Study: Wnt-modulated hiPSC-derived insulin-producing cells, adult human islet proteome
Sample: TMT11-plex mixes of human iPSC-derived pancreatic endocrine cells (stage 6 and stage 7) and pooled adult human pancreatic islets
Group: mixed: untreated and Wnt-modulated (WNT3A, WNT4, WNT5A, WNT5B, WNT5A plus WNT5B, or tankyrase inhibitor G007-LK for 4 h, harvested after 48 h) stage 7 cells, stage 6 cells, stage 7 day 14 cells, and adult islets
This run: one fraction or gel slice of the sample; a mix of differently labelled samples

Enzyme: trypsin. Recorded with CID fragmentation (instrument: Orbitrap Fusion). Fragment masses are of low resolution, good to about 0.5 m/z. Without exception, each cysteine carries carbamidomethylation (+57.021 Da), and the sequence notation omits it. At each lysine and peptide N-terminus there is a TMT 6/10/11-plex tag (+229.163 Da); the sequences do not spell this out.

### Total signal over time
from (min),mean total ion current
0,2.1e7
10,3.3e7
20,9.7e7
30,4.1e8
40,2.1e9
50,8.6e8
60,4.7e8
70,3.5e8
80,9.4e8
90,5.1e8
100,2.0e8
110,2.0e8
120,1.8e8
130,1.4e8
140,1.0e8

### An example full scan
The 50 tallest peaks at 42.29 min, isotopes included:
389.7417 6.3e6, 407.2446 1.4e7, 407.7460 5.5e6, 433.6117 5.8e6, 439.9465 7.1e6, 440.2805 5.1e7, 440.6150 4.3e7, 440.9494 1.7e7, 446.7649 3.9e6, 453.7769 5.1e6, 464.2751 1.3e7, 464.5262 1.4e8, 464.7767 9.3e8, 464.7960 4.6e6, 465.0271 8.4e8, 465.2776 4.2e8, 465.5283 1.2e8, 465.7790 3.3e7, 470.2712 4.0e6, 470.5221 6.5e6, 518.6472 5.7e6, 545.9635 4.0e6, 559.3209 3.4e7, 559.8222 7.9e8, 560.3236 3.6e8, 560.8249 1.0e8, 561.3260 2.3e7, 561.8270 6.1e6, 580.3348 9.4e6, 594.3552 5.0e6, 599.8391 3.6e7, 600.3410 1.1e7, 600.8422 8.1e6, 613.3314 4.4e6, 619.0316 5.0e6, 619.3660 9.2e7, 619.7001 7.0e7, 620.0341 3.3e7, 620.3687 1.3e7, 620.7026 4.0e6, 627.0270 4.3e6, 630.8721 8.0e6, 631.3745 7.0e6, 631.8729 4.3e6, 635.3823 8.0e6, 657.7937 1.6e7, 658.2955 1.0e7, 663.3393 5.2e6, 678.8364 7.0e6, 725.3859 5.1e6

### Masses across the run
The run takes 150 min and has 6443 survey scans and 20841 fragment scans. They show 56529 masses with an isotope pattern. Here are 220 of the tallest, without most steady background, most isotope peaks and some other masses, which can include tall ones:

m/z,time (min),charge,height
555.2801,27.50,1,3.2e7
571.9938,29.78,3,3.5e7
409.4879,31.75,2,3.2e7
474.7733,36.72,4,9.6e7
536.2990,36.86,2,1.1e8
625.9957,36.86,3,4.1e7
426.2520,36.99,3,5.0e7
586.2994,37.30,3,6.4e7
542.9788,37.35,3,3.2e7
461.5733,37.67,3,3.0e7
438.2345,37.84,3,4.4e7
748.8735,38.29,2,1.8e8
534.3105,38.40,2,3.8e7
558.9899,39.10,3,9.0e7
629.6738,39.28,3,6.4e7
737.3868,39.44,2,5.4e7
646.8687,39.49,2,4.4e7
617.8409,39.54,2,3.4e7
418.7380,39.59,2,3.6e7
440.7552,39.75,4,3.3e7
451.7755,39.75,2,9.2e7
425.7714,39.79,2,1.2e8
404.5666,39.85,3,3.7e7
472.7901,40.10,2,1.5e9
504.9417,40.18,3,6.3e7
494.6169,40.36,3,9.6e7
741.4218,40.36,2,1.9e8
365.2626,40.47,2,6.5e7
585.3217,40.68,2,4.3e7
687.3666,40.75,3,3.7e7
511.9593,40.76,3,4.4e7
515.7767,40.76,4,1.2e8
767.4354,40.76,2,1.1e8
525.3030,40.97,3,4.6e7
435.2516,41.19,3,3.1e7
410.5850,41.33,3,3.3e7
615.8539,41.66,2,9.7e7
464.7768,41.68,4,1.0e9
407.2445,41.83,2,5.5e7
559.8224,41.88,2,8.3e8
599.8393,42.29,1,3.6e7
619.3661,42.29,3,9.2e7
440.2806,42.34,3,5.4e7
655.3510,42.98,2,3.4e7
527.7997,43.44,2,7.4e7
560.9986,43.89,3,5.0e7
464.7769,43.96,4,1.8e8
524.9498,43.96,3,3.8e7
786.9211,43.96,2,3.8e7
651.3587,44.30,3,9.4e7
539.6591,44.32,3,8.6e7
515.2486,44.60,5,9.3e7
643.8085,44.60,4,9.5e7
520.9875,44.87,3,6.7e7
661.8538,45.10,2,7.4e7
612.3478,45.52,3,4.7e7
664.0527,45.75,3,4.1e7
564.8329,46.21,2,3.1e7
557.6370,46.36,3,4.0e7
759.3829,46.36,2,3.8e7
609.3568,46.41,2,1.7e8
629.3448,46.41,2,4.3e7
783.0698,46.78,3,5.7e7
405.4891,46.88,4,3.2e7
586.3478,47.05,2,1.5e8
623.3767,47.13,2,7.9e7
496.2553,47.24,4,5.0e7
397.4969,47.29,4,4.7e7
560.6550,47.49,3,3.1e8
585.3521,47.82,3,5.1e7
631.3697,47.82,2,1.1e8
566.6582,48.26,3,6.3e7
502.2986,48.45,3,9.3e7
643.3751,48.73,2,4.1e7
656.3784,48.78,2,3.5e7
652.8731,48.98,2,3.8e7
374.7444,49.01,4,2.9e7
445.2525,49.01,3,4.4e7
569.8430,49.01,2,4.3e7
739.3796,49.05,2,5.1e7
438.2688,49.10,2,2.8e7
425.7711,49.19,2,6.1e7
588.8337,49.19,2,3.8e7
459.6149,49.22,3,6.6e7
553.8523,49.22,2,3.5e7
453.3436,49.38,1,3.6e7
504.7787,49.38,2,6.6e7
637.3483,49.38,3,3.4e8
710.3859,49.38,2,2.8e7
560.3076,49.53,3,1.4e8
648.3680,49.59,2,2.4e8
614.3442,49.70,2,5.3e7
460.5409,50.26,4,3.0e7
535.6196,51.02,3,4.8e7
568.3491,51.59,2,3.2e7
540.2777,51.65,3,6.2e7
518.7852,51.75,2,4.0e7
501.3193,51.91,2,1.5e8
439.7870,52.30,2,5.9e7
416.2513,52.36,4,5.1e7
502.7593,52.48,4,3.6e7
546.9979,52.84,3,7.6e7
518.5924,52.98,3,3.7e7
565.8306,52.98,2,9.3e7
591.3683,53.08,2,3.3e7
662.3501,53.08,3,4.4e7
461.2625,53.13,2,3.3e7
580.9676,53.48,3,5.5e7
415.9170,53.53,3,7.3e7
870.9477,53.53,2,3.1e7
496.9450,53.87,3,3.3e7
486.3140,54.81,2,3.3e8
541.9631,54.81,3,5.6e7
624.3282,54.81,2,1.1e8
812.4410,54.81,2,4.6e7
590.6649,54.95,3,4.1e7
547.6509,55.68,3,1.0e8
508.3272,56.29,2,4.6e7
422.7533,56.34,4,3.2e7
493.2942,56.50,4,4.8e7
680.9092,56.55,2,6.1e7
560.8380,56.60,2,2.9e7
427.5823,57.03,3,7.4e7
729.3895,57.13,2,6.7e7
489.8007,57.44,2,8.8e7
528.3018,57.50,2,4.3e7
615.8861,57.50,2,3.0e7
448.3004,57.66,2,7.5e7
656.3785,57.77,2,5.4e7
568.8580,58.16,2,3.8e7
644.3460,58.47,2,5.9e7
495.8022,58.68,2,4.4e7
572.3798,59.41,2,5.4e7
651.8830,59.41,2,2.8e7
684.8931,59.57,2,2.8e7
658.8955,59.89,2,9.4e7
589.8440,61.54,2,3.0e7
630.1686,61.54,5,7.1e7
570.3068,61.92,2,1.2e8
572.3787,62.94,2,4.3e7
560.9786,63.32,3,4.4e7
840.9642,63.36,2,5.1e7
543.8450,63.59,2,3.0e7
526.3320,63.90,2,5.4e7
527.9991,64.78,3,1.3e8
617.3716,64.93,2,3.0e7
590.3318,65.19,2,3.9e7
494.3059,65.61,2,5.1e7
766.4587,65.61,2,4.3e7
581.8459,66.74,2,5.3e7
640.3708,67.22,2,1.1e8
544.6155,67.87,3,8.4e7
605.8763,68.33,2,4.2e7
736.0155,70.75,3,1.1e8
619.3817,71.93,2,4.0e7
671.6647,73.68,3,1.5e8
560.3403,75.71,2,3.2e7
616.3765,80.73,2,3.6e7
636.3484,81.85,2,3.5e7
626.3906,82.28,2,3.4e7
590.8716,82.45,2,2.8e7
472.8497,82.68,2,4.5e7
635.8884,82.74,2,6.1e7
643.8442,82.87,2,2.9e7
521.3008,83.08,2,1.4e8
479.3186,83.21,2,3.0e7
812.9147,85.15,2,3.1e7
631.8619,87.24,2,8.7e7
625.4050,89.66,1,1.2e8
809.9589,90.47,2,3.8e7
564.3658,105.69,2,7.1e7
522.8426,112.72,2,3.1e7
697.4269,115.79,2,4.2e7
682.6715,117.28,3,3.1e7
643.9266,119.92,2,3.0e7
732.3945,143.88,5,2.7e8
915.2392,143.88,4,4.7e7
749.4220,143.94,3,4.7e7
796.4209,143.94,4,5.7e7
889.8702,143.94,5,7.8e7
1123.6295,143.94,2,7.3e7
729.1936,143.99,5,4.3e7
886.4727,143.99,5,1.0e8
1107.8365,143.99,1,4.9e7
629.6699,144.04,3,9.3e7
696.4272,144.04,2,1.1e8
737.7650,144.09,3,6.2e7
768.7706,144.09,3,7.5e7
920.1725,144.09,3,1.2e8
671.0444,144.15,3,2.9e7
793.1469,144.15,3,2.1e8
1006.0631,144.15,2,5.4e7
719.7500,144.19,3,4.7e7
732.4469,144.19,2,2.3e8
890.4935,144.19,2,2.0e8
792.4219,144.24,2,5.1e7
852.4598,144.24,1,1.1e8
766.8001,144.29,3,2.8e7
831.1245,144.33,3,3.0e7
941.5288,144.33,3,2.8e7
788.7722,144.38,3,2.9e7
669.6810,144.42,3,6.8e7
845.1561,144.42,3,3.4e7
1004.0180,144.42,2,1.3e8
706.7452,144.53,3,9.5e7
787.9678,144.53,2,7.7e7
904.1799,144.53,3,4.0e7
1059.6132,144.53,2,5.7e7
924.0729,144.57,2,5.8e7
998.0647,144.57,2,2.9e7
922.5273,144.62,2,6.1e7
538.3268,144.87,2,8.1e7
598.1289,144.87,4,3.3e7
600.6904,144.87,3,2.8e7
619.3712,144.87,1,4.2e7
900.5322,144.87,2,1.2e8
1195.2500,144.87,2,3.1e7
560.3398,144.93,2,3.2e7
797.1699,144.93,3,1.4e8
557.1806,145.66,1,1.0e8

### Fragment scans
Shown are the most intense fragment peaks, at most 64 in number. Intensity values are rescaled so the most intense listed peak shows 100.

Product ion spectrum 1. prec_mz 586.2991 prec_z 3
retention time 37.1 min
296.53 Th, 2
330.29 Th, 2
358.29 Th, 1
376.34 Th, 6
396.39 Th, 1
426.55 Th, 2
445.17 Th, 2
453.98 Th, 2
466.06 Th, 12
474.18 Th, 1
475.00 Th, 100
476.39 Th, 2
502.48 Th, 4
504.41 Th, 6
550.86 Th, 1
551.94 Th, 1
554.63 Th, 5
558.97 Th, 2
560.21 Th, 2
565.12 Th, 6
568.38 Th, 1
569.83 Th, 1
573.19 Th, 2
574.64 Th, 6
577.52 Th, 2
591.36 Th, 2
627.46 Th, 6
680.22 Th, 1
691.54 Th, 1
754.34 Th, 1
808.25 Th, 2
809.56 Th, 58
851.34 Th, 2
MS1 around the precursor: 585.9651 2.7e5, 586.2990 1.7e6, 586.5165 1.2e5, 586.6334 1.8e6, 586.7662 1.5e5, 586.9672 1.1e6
Peaks accounted for:
mz,ion
376.34,y_1 +K
504.41,y_2 +Q
591.36,y_3 +S
851.34,y_5 +PY
426.55,y_5(2+)
475.00,y_6(2+) +P
809.56,b_5
453.98,b_6(2+) +P
502.48,b_7(2+) +P
627.46,b_9(2+) +YS
466.06,y_6-H2O(2+)
Likeliest peptide: M[Oxidation]DSTEPPYSQK [high, 99%]

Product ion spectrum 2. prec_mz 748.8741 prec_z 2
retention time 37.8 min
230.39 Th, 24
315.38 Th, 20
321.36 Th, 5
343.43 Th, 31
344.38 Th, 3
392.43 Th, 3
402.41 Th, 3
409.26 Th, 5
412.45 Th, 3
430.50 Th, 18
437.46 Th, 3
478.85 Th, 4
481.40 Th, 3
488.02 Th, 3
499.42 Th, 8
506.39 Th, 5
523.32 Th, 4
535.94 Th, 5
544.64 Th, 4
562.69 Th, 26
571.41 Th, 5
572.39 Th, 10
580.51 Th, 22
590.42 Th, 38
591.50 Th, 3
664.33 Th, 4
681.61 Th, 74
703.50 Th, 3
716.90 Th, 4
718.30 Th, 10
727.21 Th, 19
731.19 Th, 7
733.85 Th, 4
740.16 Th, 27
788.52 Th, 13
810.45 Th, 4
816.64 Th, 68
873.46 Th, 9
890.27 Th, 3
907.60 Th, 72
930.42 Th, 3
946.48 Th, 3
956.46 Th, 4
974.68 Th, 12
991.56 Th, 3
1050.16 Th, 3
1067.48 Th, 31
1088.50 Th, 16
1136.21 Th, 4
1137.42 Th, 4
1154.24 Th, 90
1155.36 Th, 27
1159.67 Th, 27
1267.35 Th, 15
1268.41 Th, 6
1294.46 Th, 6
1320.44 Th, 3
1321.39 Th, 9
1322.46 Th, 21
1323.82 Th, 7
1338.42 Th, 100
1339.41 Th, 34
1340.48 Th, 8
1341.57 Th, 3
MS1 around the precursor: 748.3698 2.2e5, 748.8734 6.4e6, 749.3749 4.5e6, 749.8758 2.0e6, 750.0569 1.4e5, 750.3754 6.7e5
Peaks accounted for:
mz,ion
409.26,y_3 +AYR
523.32,y_4 +N
681.61,y_6 +GT
810.45,y_7 +E
907.60,y_8 +P
1067.48,y_9 +C
1154.24,y_10 +S
343.43,b_1 +I
430.50,b_2 +S
590.42,b_3 +C
816.64,b_5 +PE
873.46,b_6 +G
974.68,b_7 +T
1088.50,b_8 +N
1159.67,b_9 +A
321.36,y_2-NH3
392.43,y_3-NH3
506.39,y_4-NH3
412.45,b_2-H2O
572.39,b_3-H2O
956.46,b_7-H2O
315.38,a_1
402.41,a_2
562.69,a_3
788.52,a_5
740.16,precursor-H2O(2+)
591.50,b_3 isotope
1155.36,y_10 isotope
Likeliest peptide: ISCPEGTNAYR [high, 99%]

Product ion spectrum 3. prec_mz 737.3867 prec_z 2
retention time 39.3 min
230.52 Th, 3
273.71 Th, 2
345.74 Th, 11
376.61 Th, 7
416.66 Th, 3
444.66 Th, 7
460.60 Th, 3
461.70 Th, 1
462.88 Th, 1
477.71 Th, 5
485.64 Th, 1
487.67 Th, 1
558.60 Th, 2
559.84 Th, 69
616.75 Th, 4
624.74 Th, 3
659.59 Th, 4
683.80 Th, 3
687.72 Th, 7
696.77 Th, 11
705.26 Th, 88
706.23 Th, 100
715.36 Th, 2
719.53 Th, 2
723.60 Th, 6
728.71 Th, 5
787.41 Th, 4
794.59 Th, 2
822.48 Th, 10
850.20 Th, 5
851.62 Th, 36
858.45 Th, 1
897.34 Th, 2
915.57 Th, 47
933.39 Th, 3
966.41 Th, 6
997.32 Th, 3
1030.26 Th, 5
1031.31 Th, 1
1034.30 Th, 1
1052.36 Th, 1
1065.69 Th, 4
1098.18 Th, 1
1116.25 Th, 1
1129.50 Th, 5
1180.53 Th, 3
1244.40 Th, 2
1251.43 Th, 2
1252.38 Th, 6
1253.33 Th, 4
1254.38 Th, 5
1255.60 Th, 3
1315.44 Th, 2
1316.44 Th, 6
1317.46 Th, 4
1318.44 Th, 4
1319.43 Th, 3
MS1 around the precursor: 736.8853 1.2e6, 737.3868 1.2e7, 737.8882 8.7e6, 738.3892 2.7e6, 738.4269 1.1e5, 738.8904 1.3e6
Peaks accounted for:
mz,ion
376.61,y_1 +K
787.41,y_4 +YM[Oxidation]T
915.57,y_6 +GA
822.48,a_6
Likeliest peptide: DVDGAYM[Oxidation]TK [high, 99%]

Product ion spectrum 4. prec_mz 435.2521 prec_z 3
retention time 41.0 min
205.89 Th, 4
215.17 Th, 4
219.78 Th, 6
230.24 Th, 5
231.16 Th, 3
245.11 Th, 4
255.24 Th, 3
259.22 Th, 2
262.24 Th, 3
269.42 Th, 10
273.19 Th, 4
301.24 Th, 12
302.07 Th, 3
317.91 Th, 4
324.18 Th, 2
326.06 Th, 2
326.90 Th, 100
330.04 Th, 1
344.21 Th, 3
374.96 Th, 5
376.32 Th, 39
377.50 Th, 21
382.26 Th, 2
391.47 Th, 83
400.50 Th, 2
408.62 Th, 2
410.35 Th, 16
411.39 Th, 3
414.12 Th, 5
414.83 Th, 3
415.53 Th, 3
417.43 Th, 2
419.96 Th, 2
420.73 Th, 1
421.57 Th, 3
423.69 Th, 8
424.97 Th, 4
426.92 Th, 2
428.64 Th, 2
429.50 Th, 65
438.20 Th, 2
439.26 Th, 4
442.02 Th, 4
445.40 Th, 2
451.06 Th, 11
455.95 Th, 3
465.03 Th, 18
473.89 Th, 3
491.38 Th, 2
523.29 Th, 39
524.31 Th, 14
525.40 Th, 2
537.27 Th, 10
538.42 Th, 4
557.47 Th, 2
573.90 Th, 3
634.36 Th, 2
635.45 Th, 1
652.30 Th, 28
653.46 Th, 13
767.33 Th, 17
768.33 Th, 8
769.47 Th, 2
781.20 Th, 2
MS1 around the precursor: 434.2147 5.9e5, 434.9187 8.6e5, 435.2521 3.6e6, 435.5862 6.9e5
Peaks accounted for:
mz,ion
376.32,y_1 +K
523.29,y_2 +F
767.33,y_4 +DE
301.24,b_1 +A
537.27,b_3 +HV
269.42,b_3(2+)
391.47,b_5(2+) +DE
465.03,b_6(2+) +F
273.19,a_1
326.90,b_4(2+) or y_3(2+)
652.30,y_3 or b_4
429.50,precursor-H2O(3+)
524.31,y_2 isotope
538.42,b_3 isotope
768.33,y_4 isotope
Likeliest peptide: AHVDEFK [high, 99%]

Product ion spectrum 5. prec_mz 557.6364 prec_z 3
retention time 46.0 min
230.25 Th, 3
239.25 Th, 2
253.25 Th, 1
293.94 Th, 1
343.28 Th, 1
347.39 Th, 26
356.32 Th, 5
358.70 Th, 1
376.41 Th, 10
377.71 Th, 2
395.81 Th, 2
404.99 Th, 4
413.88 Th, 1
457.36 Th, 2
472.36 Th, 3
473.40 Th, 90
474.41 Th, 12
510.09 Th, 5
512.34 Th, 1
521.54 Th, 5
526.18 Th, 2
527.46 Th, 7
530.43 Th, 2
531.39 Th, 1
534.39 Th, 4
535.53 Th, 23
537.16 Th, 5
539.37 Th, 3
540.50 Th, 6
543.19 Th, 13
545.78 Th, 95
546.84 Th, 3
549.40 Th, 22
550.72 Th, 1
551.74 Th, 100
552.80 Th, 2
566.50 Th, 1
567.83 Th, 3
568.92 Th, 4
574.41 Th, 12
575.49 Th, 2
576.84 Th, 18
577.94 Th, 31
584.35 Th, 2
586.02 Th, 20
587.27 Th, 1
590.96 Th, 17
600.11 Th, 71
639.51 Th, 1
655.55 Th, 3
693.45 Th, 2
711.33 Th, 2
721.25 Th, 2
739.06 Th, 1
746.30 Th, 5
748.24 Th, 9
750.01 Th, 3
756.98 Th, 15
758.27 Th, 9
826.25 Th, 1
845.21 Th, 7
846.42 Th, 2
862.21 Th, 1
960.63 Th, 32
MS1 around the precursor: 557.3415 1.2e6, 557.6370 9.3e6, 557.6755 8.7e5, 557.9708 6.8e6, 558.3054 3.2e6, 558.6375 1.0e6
Peaks accounted for:
mz,ion
376.41,y_1 +K
473.40,y_2 +P
574.41,y_3 +T
356.32,y_4(2+) +H
543.19,y_7(2+) +CVD
746.30,b_4
960.63,b_6 +VD
549.40,b_7(2+) +H
600.11,b_8(2+) +T
534.39,y_7-H2O(2+)
540.50,b_7-H2O(2+)
590.96,b_8-H2O(2+)
551.74,precursor-H2O(3+)
474.41,y_2 isotope
575.49,y_3 isotope
Likeliest peptide: LNECVDHTPK [high, 99%]

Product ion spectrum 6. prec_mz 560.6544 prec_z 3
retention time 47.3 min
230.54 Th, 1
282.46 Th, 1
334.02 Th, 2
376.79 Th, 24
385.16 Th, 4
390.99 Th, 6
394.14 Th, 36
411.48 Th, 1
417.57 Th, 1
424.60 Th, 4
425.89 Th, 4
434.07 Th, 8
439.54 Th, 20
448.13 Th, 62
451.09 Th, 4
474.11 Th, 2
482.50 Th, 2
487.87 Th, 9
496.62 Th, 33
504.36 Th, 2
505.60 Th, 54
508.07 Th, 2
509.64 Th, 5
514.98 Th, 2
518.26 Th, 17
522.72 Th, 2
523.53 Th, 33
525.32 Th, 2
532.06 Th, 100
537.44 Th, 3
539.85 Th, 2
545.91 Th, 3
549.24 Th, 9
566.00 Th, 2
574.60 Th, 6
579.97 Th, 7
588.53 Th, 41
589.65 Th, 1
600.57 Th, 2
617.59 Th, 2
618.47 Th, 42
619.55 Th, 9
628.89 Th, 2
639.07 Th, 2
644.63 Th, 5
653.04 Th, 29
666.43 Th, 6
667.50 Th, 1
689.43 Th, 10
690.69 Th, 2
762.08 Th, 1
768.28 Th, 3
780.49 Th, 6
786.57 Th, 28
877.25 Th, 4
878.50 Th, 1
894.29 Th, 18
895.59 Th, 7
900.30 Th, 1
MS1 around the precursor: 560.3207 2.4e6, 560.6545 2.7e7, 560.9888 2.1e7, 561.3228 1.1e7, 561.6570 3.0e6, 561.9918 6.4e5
Peaks accounted for:
mz,ion
618.47,y_3 +LEK
689.43,y_4 +A
786.57,y_5 +P
394.14,y_5(2+)
451.09,y_6(2+) +N
508.07,y_7(2+) +N
537.44,b_3 +GHL
666.43,b_4 +E
780.49,b_5 +N
390.99,b_5(2+)
448.13,b_6(2+) +N
496.62,b_7(2+) +P
532.06,b_8(2+) +A
588.53,b_9(2+) +L
653.04,b_10(2+) +E
619.55,y_3 isotope
667.50,b_4 isotope
Likeliest peptide: GHLENNPALEK [high, 99%]

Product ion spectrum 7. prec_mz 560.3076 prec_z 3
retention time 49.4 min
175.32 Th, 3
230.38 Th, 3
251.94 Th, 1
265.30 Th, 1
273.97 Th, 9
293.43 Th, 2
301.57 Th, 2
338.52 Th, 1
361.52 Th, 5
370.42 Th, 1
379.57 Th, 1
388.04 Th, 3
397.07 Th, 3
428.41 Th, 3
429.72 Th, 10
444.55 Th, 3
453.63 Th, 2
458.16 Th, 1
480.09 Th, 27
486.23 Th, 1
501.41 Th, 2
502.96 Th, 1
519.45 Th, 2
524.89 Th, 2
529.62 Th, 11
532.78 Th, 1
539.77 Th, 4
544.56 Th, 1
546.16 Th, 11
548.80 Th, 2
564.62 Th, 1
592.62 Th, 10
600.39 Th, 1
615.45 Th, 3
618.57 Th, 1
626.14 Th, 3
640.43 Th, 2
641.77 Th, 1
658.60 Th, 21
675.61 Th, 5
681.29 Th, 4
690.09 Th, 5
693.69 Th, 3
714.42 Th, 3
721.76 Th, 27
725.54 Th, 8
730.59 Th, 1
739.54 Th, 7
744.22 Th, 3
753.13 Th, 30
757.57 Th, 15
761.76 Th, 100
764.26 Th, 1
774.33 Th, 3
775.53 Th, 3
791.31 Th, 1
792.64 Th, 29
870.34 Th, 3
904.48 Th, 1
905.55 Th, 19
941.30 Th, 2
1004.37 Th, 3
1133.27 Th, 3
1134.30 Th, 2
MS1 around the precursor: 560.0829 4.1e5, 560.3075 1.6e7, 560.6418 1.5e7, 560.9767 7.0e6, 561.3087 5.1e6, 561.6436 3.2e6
Peaks accounted for:
mz,ion
175.32,y_1 +R
273.97,y_4(2+) +TNR
675.61,y_5 +E
388.04,y_6(2+) +V
480.09,y_8(2+) +AL
626.14,y_10(2+) +YE
690.09,y_11(2+) +Q
301.57,b_1 +A
429.72,b_2 +Q
592.62,b_3 +Y
721.76,b_4 +E
792.64,b_5 +A
905.55,b_6 +L
453.63,b_6(2+)
753.13,b_11(2+)
428.41,y_3-NH3
529.62,y_4-NH3
658.60,y_5-NH3
757.57,y_6-NH3
775.53,b_5-NH3
744.22,b_11-H2O(2+)
693.69,a_4
Likeliest peptide: AQYEALVETNRR [high, 99%]

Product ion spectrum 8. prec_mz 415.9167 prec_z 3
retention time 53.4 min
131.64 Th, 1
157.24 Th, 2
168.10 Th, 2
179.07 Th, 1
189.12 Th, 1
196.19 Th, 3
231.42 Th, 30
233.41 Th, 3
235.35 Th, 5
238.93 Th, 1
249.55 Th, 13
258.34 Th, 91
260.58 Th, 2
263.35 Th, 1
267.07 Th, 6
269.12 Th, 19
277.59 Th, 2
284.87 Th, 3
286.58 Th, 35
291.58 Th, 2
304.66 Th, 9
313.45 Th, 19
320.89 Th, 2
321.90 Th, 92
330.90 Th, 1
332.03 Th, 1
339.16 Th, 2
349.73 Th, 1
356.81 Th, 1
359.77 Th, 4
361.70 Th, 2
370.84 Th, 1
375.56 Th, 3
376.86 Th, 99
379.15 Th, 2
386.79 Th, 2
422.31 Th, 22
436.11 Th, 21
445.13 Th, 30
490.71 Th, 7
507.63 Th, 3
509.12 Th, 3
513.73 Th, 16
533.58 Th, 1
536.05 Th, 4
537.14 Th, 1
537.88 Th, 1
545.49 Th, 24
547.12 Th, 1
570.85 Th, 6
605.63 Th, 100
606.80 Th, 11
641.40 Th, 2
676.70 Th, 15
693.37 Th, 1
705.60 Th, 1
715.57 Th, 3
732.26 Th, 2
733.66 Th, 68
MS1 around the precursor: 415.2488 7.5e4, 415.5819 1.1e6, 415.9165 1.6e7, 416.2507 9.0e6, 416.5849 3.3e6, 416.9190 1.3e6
Peaks accounted for:
mz,ion
513.73,y_2 +HK
379.15,y_5(2+) +DAG
490.71,b_2 +FL
605.63,b_3 +D
676.70,b_4 +A
339.16,b_4(2+)
733.66,b_5 +G
606.80,b_3 isotope
Likeliest peptide: FLDAGHK [fairly high, 95%]

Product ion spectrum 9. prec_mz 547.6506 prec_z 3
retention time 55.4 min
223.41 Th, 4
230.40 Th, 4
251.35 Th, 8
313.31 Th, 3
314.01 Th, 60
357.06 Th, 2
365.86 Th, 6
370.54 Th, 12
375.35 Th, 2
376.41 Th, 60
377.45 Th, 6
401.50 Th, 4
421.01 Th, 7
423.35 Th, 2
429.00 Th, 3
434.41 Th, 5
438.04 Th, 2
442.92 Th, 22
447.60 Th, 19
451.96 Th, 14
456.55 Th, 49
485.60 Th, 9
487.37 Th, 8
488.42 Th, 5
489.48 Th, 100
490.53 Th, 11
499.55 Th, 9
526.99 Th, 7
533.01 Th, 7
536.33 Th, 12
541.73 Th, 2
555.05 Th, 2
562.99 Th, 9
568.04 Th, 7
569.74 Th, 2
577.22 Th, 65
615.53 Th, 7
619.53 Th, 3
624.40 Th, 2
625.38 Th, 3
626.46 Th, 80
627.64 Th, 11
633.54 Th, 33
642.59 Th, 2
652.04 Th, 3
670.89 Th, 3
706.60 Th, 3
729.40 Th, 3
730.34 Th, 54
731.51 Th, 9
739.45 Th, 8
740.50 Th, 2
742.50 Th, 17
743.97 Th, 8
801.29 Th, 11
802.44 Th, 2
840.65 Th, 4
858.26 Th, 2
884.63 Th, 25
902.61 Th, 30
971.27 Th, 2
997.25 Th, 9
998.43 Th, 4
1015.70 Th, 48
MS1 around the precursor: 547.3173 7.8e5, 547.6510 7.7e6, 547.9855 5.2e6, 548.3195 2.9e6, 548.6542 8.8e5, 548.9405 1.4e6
Peaks accounted for:
mz,ion
376.41,y_1 +K
489.48,y_2 +L
626.46,y_3 +H
314.01,y_3(2+)
370.54,y_4(2+) +I
840.65,y_5 +T
421.01,y_5(2+)
456.55,y_6(2+) +A
642.59,y_9(2+) +EQD
670.89,y_10(2+) +G
487.37,b_3 +AGE
615.53,b_4 +Q
730.34,b_5 +D
365.86,b_5(2+)
801.29,b_6 +A
401.50,b_6(2+)
902.61,b_7 +T
451.96,b_7(2+)
1015.70,b_8 +I
577.22,b_9(2+) +H
633.54,b_10(2+) +L
884.63,b_7-H2O
442.92,b_7-H2O(2+)
499.55,b_8-H2O(2+)
447.60,y_6-H2O(2+) or y_10(3+)
377.45,y_1 isotope
490.53,y_2 isotope
627.64,y_3 isotope
731.51,b_5 isotope
802.44,b_6 isotope
Likeliest peptide: AGEQDATIHLK [high, 99%]

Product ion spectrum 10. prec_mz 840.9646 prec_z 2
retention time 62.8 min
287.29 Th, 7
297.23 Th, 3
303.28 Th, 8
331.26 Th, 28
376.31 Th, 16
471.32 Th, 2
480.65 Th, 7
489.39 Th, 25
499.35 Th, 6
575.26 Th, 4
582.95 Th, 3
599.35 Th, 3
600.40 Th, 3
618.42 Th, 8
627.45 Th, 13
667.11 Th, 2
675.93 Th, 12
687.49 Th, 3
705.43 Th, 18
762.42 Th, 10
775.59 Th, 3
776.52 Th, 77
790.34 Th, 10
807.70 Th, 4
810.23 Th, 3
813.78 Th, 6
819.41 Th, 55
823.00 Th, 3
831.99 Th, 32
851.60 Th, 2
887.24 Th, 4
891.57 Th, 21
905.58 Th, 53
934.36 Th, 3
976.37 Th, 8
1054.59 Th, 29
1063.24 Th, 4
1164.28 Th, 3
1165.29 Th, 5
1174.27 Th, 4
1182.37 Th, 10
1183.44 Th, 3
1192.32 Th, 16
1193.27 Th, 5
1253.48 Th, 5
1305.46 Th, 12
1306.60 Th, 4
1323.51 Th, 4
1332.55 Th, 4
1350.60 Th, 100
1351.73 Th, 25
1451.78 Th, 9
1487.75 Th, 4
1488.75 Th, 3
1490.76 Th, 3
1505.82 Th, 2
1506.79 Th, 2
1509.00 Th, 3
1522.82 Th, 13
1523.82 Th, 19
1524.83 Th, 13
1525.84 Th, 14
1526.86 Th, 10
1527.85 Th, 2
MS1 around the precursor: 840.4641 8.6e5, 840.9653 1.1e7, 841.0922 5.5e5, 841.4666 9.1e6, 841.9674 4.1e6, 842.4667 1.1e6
Peaks accounted for:
mz,ion
376.31,y_1 +K
489.39,y_2 +L
618.42,y_3 +E
705.43,y_4 +S
776.52,y_5 +A
891.57,y_6 +D
1054.59,y_7 +Y
1182.37,y_8 +Q
1350.60,y_10 +PA
675.93,y_10(2+)
331.26,b_1 +T
499.35,b_3 +PA
627.45,b_4 +Q
790.34,b_5 +Y
905.58,b_6 +D
976.37,b_7 +A
1305.46,b_10 +SEL
687.49,y_4-H2O
303.28,a_1
599.35,a_4
762.42,a_5
831.99,precursor-H2O(2+)
1183.44,y_8 isotope
1306.60,b_10 isotope
1351.73,y_10 isotope
Likeliest peptide: TPAQYDASELK [high, 99%]

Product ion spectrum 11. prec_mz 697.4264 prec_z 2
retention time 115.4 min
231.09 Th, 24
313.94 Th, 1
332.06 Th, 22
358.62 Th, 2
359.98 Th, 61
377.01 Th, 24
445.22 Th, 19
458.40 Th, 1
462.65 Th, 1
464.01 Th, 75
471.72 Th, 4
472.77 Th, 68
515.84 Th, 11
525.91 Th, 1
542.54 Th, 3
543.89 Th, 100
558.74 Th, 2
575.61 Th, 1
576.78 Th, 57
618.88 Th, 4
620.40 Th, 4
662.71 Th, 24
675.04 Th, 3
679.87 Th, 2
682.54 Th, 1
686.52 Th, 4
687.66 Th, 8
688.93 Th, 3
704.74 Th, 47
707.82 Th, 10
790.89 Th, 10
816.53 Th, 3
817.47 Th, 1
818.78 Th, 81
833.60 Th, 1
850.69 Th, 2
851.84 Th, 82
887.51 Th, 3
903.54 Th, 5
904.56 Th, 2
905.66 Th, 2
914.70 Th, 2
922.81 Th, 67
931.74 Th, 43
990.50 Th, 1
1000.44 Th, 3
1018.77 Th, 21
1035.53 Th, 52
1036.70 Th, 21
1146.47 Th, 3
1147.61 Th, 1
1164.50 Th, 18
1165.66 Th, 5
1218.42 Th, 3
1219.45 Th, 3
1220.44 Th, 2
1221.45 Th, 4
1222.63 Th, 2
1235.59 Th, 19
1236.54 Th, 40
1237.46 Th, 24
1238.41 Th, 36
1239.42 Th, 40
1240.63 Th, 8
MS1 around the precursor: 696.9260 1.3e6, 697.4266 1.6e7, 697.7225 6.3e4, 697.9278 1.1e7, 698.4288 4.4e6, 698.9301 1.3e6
Peaks accounted for:
mz,ion
576.78,y_3 +ISK
704.74,y_4 +Q
851.84,y_5 +F
922.81,y_6 +A
472.77,b_2 +EL
818.78,b_5 +AFQ
931.74,b_6 +I
1018.77,b_7 +S
686.52,y_4-H2O
687.66,y_4-NH3
515.84,a_3
662.71,a_4
Likeliest peptide: ELAFQISK [high, 99%]

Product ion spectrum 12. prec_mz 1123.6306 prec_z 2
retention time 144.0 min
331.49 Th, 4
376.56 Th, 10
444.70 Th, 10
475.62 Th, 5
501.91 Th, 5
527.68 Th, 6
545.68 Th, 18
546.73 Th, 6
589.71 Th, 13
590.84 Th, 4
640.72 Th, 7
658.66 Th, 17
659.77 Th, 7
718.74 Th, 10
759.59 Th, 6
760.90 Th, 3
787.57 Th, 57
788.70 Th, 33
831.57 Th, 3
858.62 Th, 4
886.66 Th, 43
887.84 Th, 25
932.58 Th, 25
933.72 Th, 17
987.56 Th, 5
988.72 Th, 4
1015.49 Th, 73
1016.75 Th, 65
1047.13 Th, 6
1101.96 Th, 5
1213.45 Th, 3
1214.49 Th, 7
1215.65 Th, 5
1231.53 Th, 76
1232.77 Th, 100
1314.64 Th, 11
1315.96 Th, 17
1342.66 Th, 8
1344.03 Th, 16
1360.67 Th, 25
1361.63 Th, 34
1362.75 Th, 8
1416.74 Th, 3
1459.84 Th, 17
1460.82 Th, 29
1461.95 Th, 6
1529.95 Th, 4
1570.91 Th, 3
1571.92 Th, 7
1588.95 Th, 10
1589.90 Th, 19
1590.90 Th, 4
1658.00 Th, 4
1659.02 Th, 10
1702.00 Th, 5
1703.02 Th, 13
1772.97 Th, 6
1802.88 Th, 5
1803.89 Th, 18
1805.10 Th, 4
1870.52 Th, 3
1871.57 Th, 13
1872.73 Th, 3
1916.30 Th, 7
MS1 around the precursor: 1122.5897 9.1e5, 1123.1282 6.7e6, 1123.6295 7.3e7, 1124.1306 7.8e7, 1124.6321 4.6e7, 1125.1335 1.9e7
Peaks accounted for:
mz,ion
376.56,y_1 +K
475.62,y_2 +V
589.71,y_3 +N
718.74,y_4 +E
831.57,y_5 +I
932.58,y_6 +T
1231.53,y_9 +PSD
1360.67,y_10 +E
1459.84,y_11 +V
1588.95,y_12 +E
1702.00,y_13 +L
1802.88,y_14 +T
1916.30,y_15 +I
331.49,b_1 +T
545.68,b_3 +IT
658.66,b_4 +L
787.57,b_5 +E
886.66,b_6 +V
1015.49,b_7 +E
1314.64,b_10 +PSD
1658.00,b_13 +TIE
1342.66,y_10-H2O
1570.91,y_12-H2O
1571.92,y_12-NH3
759.59,a_5
858.62,a_6
987.56,a_7
546.73,b_3 isotope
590.84,y_3 isotope
659.77,b_4 isotope
788.70,b_5 isotope
887.84,b_6 isotope
933.72,y_6 isotope
Likeliest peptide: TITLEVEPSDTIENVK [high, 99%]

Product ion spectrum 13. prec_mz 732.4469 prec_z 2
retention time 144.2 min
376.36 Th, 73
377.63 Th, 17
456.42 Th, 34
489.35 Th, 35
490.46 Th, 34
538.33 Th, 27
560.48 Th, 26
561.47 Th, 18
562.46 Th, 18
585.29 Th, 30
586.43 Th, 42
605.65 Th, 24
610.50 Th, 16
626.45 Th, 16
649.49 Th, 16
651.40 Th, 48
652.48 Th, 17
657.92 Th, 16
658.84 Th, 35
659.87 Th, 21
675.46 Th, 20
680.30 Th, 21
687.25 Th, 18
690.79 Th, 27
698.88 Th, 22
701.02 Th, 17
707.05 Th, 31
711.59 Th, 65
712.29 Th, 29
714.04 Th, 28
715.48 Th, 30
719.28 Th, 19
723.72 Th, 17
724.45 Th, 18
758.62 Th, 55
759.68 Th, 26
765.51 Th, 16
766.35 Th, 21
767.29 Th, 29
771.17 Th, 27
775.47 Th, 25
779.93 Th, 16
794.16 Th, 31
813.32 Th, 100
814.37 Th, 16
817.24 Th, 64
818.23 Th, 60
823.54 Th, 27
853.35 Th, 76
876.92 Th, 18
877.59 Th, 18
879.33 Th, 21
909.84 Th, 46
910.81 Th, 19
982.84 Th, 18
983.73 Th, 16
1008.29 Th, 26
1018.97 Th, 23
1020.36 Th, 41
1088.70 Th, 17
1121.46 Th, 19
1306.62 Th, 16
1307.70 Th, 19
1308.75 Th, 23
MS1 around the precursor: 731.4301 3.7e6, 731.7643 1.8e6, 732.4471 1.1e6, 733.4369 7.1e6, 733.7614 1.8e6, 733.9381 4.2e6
Peaks accounted for:
mz,ion
376.36,y_1 +K
651.40,y_3 +QF
766.35,y_4 +D
879.33,y_5 +L
1121.46,y_7 +LE
456.42,b_2 +IL
585.29,b_3 +E
813.32,b_5 +LD
1088.70,b_7 +QF
723.72,precursor-H2O(2+)
652.48,y_3 isotope
814.37,b_5 isotope
Likeliest peptide: ILELDQFK [high, 98%]

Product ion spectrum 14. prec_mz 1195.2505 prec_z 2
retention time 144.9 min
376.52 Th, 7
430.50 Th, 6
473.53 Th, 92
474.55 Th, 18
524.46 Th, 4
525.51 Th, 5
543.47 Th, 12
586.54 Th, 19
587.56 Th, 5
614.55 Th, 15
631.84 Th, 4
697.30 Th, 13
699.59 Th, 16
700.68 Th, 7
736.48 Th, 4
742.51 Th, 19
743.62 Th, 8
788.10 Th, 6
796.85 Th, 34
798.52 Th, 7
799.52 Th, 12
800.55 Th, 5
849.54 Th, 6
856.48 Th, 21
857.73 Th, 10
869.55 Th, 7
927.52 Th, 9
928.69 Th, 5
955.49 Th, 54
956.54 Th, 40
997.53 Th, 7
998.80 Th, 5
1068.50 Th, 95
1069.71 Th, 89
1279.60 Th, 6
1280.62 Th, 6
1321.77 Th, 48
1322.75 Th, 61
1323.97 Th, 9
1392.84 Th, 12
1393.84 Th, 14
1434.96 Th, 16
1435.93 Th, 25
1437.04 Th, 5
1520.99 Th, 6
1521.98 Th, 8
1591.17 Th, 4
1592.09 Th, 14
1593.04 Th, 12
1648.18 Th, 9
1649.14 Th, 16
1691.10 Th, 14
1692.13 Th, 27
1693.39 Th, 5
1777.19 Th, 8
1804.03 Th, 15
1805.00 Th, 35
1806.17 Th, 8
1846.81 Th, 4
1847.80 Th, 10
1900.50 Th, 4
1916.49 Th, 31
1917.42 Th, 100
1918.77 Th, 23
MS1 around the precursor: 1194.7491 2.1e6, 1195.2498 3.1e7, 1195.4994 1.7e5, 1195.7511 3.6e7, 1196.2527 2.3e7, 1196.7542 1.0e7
Peaks accounted for:
mz,ion
376.52,y_1 +K
473.53,y_2 +P
586.54,y_3 +L
699.59,y_4 +L
798.52,y_5 +V
869.55,y_6 +A
997.53,y_7 +Q
1321.77,y_10 +PNI
1434.96,y_11 +L
1591.17,y_13 +GV
1648.18,y_14 +G
430.50,b_2 +VT
543.47,b_3 +I
614.55,b_4 +A
742.51,b_5 +Q
799.52,b_6 +G
856.48,b_7 +G
955.49,b_8 +V
1068.50,b_9 +L
1279.60,b_11 +PN
1392.84,b_12 +I
1520.99,b_13 +Q
1592.09,b_14 +A
1691.10,b_15 +V
1804.03,b_16 +L
1917.42,b_17 +L
525.51,b_3-H2O
927.52,a_8
474.55,y_2 isotope
587.56,y_3 isotope
700.68,y_4 isotope
743.62,b_5 isotope
800.55,b_6 isotope
956.54,b_8 isotope
1593.04,b_14 isotope
Likeliest peptide: VTIAQGGVLPNIQAVLLPK [high, 99%]

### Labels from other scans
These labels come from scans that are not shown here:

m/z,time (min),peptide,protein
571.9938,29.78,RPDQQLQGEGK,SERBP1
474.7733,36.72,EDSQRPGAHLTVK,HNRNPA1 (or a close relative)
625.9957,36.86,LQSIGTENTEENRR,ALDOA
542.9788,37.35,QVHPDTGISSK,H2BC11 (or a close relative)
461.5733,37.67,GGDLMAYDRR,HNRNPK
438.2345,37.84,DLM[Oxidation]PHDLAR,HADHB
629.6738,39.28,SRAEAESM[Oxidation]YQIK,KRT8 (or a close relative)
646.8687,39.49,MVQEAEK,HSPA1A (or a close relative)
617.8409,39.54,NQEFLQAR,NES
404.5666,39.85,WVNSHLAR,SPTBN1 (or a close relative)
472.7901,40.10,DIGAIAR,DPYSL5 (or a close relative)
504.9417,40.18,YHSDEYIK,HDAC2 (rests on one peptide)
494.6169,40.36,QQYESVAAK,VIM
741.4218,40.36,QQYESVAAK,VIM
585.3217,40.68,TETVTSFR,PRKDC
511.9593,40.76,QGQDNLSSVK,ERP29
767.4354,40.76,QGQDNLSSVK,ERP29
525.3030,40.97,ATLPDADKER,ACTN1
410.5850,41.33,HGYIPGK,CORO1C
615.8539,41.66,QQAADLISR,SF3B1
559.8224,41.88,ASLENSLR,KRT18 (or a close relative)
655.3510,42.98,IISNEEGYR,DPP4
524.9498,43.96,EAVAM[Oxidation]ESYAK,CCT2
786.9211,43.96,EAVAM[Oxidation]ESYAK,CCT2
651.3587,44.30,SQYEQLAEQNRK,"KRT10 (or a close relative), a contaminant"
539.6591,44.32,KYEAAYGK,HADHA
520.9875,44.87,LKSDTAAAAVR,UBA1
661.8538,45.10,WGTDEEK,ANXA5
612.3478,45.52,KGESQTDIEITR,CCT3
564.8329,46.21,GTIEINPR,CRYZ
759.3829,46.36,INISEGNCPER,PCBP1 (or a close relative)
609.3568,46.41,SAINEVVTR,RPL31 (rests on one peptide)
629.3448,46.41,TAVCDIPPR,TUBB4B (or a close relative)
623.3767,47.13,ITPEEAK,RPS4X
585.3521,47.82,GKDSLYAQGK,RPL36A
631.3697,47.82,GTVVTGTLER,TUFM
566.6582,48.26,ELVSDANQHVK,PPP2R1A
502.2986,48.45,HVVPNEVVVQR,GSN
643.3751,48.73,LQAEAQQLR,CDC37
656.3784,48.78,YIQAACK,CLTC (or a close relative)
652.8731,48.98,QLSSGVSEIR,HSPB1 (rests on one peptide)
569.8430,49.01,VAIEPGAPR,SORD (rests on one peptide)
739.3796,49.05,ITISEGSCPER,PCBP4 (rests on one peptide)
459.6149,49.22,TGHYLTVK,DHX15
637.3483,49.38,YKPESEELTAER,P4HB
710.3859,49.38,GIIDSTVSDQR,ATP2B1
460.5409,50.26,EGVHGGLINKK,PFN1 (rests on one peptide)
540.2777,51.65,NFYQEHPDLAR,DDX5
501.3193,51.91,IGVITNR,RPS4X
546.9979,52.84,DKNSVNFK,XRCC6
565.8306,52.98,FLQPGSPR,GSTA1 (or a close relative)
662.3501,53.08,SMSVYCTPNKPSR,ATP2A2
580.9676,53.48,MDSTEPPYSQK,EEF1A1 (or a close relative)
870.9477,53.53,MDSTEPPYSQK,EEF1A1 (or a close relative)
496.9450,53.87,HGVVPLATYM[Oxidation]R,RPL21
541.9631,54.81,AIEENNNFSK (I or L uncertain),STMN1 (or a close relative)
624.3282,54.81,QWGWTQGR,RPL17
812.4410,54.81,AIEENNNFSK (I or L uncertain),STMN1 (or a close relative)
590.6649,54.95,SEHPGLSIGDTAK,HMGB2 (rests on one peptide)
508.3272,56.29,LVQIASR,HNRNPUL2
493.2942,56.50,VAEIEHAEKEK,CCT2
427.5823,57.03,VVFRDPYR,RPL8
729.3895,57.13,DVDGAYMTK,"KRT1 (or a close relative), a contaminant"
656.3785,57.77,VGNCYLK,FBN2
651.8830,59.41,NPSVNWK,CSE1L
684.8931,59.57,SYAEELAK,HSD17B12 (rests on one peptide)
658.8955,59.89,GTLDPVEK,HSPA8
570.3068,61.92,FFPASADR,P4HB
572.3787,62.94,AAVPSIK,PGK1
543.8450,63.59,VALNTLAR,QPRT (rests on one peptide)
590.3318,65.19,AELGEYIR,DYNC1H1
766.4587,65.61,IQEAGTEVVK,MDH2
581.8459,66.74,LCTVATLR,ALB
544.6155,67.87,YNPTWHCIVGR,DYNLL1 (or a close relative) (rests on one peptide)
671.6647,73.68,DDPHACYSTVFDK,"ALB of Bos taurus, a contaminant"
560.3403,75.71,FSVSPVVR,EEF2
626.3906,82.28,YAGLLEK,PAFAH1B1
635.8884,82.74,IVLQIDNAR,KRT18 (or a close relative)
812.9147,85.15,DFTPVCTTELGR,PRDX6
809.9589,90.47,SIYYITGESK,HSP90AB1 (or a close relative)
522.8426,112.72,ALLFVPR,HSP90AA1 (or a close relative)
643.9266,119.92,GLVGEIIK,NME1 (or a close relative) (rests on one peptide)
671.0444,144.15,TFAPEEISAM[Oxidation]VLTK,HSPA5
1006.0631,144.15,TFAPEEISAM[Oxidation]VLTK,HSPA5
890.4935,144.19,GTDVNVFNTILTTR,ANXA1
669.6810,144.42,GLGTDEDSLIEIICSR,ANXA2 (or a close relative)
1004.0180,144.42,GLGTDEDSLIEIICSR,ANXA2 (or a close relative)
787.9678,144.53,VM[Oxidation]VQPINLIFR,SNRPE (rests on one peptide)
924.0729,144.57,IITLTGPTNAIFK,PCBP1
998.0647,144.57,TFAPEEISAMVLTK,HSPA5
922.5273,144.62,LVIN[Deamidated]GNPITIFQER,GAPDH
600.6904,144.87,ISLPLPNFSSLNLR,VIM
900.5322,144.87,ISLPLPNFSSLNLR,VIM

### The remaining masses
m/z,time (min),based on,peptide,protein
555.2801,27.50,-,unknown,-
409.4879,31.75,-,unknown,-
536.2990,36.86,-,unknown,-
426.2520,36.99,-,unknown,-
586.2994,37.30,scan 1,M[Oxidation]DSTEPPYSQK,EEF1A1 (or a close relative)
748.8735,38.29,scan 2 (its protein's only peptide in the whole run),ISCPEGTNAYR,REG1A (or a close relative) (rests on one peptide)
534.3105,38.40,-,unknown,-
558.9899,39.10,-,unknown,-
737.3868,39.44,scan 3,DVDGAYM[Oxidation]TK,"KRT1 (or a close relative), a contaminant"
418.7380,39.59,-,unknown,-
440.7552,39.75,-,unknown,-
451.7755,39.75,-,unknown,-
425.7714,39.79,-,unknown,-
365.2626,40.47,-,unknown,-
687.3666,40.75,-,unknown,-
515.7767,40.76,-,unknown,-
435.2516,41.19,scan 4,AHVDEFK,UGP2
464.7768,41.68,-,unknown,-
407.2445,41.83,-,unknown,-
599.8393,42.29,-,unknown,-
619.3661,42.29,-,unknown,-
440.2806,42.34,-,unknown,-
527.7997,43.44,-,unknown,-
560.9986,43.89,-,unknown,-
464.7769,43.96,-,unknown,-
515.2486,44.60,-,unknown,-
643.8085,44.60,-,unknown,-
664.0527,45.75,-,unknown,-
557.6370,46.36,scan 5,LNECVDHTPK,GSTO1
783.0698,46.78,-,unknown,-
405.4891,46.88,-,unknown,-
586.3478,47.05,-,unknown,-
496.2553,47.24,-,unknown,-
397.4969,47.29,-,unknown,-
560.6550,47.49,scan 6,GHLENNPALEK,RPLP0P6 (or a close relative)
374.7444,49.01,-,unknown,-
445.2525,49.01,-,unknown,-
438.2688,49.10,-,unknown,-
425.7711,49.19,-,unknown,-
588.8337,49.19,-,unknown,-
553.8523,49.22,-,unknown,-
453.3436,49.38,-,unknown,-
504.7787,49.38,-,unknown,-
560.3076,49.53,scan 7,AQYEALVETNRR,-
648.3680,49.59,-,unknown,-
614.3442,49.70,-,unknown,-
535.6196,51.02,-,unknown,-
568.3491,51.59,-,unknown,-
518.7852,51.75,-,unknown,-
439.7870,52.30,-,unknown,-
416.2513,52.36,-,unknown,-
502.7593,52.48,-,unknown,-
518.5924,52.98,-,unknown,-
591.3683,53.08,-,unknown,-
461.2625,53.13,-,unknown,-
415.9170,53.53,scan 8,FLDAGHK,PDIA3
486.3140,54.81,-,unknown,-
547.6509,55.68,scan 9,AGEQDATIHLK,NCAM1
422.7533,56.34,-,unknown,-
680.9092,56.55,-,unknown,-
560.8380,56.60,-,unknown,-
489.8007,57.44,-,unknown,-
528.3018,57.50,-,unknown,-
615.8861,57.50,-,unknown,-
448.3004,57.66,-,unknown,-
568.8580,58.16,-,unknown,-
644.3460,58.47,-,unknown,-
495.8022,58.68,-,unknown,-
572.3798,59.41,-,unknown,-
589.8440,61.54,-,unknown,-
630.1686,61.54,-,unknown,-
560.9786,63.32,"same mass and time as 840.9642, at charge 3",TPAQYDASELK,ANXA2 (or a close relative)
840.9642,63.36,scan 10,TPAQYDASELK,ANXA2 (or a close relative)
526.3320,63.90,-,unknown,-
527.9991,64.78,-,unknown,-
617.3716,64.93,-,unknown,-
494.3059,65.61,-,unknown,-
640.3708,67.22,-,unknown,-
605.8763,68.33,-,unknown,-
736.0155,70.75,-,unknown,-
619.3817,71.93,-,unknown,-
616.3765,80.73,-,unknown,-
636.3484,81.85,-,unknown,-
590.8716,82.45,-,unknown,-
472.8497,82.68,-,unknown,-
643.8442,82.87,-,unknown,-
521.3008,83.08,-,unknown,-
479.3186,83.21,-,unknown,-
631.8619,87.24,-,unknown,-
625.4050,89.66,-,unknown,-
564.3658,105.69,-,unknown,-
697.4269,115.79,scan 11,ELAFQISK,DDX39B (or a close relative)
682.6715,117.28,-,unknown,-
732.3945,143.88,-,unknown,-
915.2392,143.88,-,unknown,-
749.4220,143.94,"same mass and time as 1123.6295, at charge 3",TITLEVEPSDTIENVK,RPS27A (or a close relative)
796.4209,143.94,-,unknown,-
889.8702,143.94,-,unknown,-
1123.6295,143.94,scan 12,TITLEVEPSDTIENVK,RPS27A (or a close relative)
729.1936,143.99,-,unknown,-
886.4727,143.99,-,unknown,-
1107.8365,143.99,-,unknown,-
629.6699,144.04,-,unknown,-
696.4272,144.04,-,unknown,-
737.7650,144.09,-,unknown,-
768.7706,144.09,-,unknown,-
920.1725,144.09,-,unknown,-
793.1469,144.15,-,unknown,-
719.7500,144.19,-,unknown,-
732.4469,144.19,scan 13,ILELDQFK,XRCC6
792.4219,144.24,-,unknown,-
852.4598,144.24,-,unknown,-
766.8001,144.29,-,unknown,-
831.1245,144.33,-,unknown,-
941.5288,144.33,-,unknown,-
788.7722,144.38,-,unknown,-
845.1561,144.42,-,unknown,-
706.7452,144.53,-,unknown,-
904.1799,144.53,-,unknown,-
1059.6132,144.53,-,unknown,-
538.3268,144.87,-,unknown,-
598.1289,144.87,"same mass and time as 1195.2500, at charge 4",VTIAQGGVLPNIQAVLLPK,H2AC4 (or a close relative)
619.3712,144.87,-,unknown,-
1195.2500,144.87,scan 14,VTIAQGGVLPNIQAVLLPK,H2AC4 (or a close relative)
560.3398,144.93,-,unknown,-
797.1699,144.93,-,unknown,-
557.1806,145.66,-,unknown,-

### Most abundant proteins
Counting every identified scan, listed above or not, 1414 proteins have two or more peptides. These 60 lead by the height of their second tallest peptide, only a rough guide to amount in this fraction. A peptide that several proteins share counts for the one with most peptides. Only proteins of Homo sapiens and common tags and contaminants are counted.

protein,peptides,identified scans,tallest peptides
"Albumin (ALB, P02769, Bos taurus), a common contaminant",29,81,6.7e8 1.5e8 1.1e8
"Annexin A2 (ANXA2, P07355) (or a close relative)",5,18,2.4e8 1.3e8 5.1e7
"Vimentin (VIM, P08670)",13,19,1.9e8 1.2e8 1.5e7
"Protein disulfide-isomerase (P4HB, P07237)",8,9,3.4e8 1.2e8 1.1e7
"Small ribosomal subunit protein eS4, X isoform (RPS4X, P62701)",3,3,1.5e8 7.9e7 0
"X-ray repair cross-complementing protein 6 (XRCC6, P12956)",7,9,2.3e8 7.6e7 2.7e6
"Elongation factor 1-alpha 1 (EEF1A1, P68104) (or a close relative)",8,19,1.7e8 6.4e7 3.7e6
"Keratin, type I cytoskeletal 18 (KRT18, P05783)",11,16,8.3e8 6.1e7 2.2e6
"Cytoplasmic dynein 1 heavy chain 1 (DYNC1H1, Q14204)",22,27,4.0e7 3.9e7 5.6e6
"T-complex protein 1 subunit beta (CCT2, P78371)",6,9,4.8e7 3.8e7 2.3e6
"Poly(rC)-binding protein 1 (PCBP1, Q15365)",2,2,5.8e7 3.8e7
"Elongation factor 2 (EEF2, P13639)",8,14,1.9e8 3.2e7 8.8e6
"Heat shock 70 kDa protein 1A (HSPA1A, P0DMV8)",8,18,4.4e7 3.1e7 4.1e6
"Histone H2A type 1-B/E (H2AC4, P04908) (or a close relative)",6,13,1.5e8 3.1e7 1.4e7
"Protein disulfide-isomerase A3 (PDIA3, P30101)",9,11,7.3e7 2.7e7 9.4e6
"Matrin-3 (MATR3, P43243)",3,18,1.0e8 2.6e7 1.2e5
"Small ribosomal subunit protein uS7 (RPS5, P46782)",3,18,3.3e7 2.5e7 1.9e7
"Heat shock protein HSP 90-alpha (HSP90AA1, P07900)",15,18,3.1e7 2.4e7 2.3e7
"Nestin (NES, P48681)",4,4,3.4e7 2.4e7 1.4e7
"Clathrin heavy chain 1 (CLTC, Q00610)",11,17,3.5e7 2.3e7 8.9e6
"Albumin (ALB, P02768)",12,14,5.3e7 2.2e7 8.8e6
"Heat shock protein HSP 90-beta (HSP90AB1, P08238)",6,10,3.8e7 2.1e7 4.7e6
"Isoform C1 of Heterogeneous nuclear ribonucleoproteins C1/C2 (HNRNPC, P07910-2)",3,6,4.8e7 1.9e7 4.1e4
"ATP-dependent RNA helicase DHX15 (DHX15, O43143)",4,5,6.6e7 1.9e7 1.1e7
"Large ribosomal subunit protein eL42 (RPL36A, P83881)",2,2,5.1e7 1.9e7
"Actin, cytoplasmic 2 (ACTG1, P63261) (or a close relative)",15,43,3.6e7 1.8e7 1.7e7
"Histone H2B type 1-J (H2BC11, P06899) (or a close relative)",4,5,3.2e7 1.8e7 1.1e5
"ATP synthase F(1) complex subunit gamma, mitochondrial (ATP5F1C, P36542)",2,3,2.7e7 1.7e7
"Fatty acid synthase (FASN, P49327)",17,25,2.6e7 1.6e7 8.0e6
"Phosphoglycerate kinase 1 (PGK1, P00558)",7,19,4.3e7 1.6e7 9.4e6
"Apolipoprotein A-I (APOA1, P02647)",4,4,1.9e7 1.6e7 1.7e5
"Stathmin (STMN1, P16949)",3,4,4.6e7 1.6e7 1.8e5
"Keratin, type I cytoskeletal 19 (KRT19, P08727)",8,13,2.0e7 1.5e7 3.1e6
"ATP synthase F(1) complex subunit alpha, mitochondrial (ATP5F1A, P25705)",10,11,2.2e7 1.5e7 8.3e6
"Myosin-9 (MYH9, P35579)",19,31,3.4e7 1.4e7 1.1e7
"Myosin-10 (MYH10, P35580)",12,18,7.0e7 1.4e7 1.1e7
"Heterogeneous nuclear ribonucleoprotein A1 (HNRNPA1, P09651) (or a close relative)",6,10,9.6e7 1.4e7 7.7e6
"ADP/ATP translocase 3 (SLC25A6, P12236) (or a close relative)",4,4,1.7e7 1.4e7 7.4e6
"Bifunctional purine biosynthesis protein ATIC (ATIC, P31939)",3,3,1.8e7 1.4e7 3.6e6
"DNA-dependent protein kinase catalytic subunit (PRKDC, P78527)",15,18,4.3e7 1.3e7 1.2e7
"Alpha-actinin-4 (ACTN4, O43707)",8,9,2.6e7 1.3e7 4.5e6
"Proliferation-associated protein 2G4 (PA2G4, Q9UQ80)",3,3,2.2e7 1.3e7 2.5e6
"Nucleolin (NCL, P19338)",4,6,2.2e7 1.2e7 3.7e6
"NHP2-like protein 1 (SNU13, P55769)",2,2,1.4e7 1.2e7
"Filamin-A (FLNA, P21333)",19,22,1.5e7 1.1e7 7.3e6
"Heterogeneous nuclear ribonucleoprotein A3 (HNRNPA3, P51991)",3,4,1.2e7 1.1e7 6.9e4
"Heterogeneous nuclear ribonucleoprotein R (HNRNPR, O43390)",6,11,1.3e7 1.0e7 5.5e6
"Pre-mRNA-processing-splicing factor 8 (PRPF8, Q6P2Q9)",7,8,2.7e7 9.7e6 4.9e6
"Microtubule-actin cross-linking factor 1, isoforms 1/2/3/4/5 (MACF1, Q9UPN3)",13,13,2.0e7 9.6e6 2.8e6
"Keratin, type II cytoskeletal 1 (KRT1, P04264), a common contaminant",10,18,6.7e7 9.5e6 6.6e6
"DNA replication licensing factor MCM2 (MCM2, P49736)",4,5,2.4e7 9.5e6 5.7e5
"4-trimethylaminobutyraldehyde dehydrogenase (ALDH9A1, P49189)",4,7,1.4e7 9.3e6 1.6e6
"Spectrin alpha chain, non-erythrocytic 1 (SPTAN1, Q13813)",17,20,2.0e7 8.8e6 1.7e6
"Dihydropyrimidinase-related protein 5 (DPYSL5, Q9BPU6)",3,5,1.5e9 8.8e6 6.5e6
"Flap endonuclease 1 (FEN1, P39748)",2,2,1.7e7 8.7e6
"Solute carrier family 25 member 3 (SLC25A3, Q00325)",6,7,1.1e7 8.6e6 3.0e6
"Interleukin enhancer-binding factor 3 (ILF3, Q12906)",4,5,9.4e6 8.6e6 4.5e5
"Fibrillin-2 (FBN2, P35556)",8,10,5.4e7 8.1e6 3.3e6
"Neurofilament medium polypeptide (NEFM, P07197)",5,6,8.8e6 8.0e6 1.6e6
"Charged multivesicular body protein 1b (CHMP1B, Q7LBR1)",3,5,1.0e7 7.9e6 1.7e6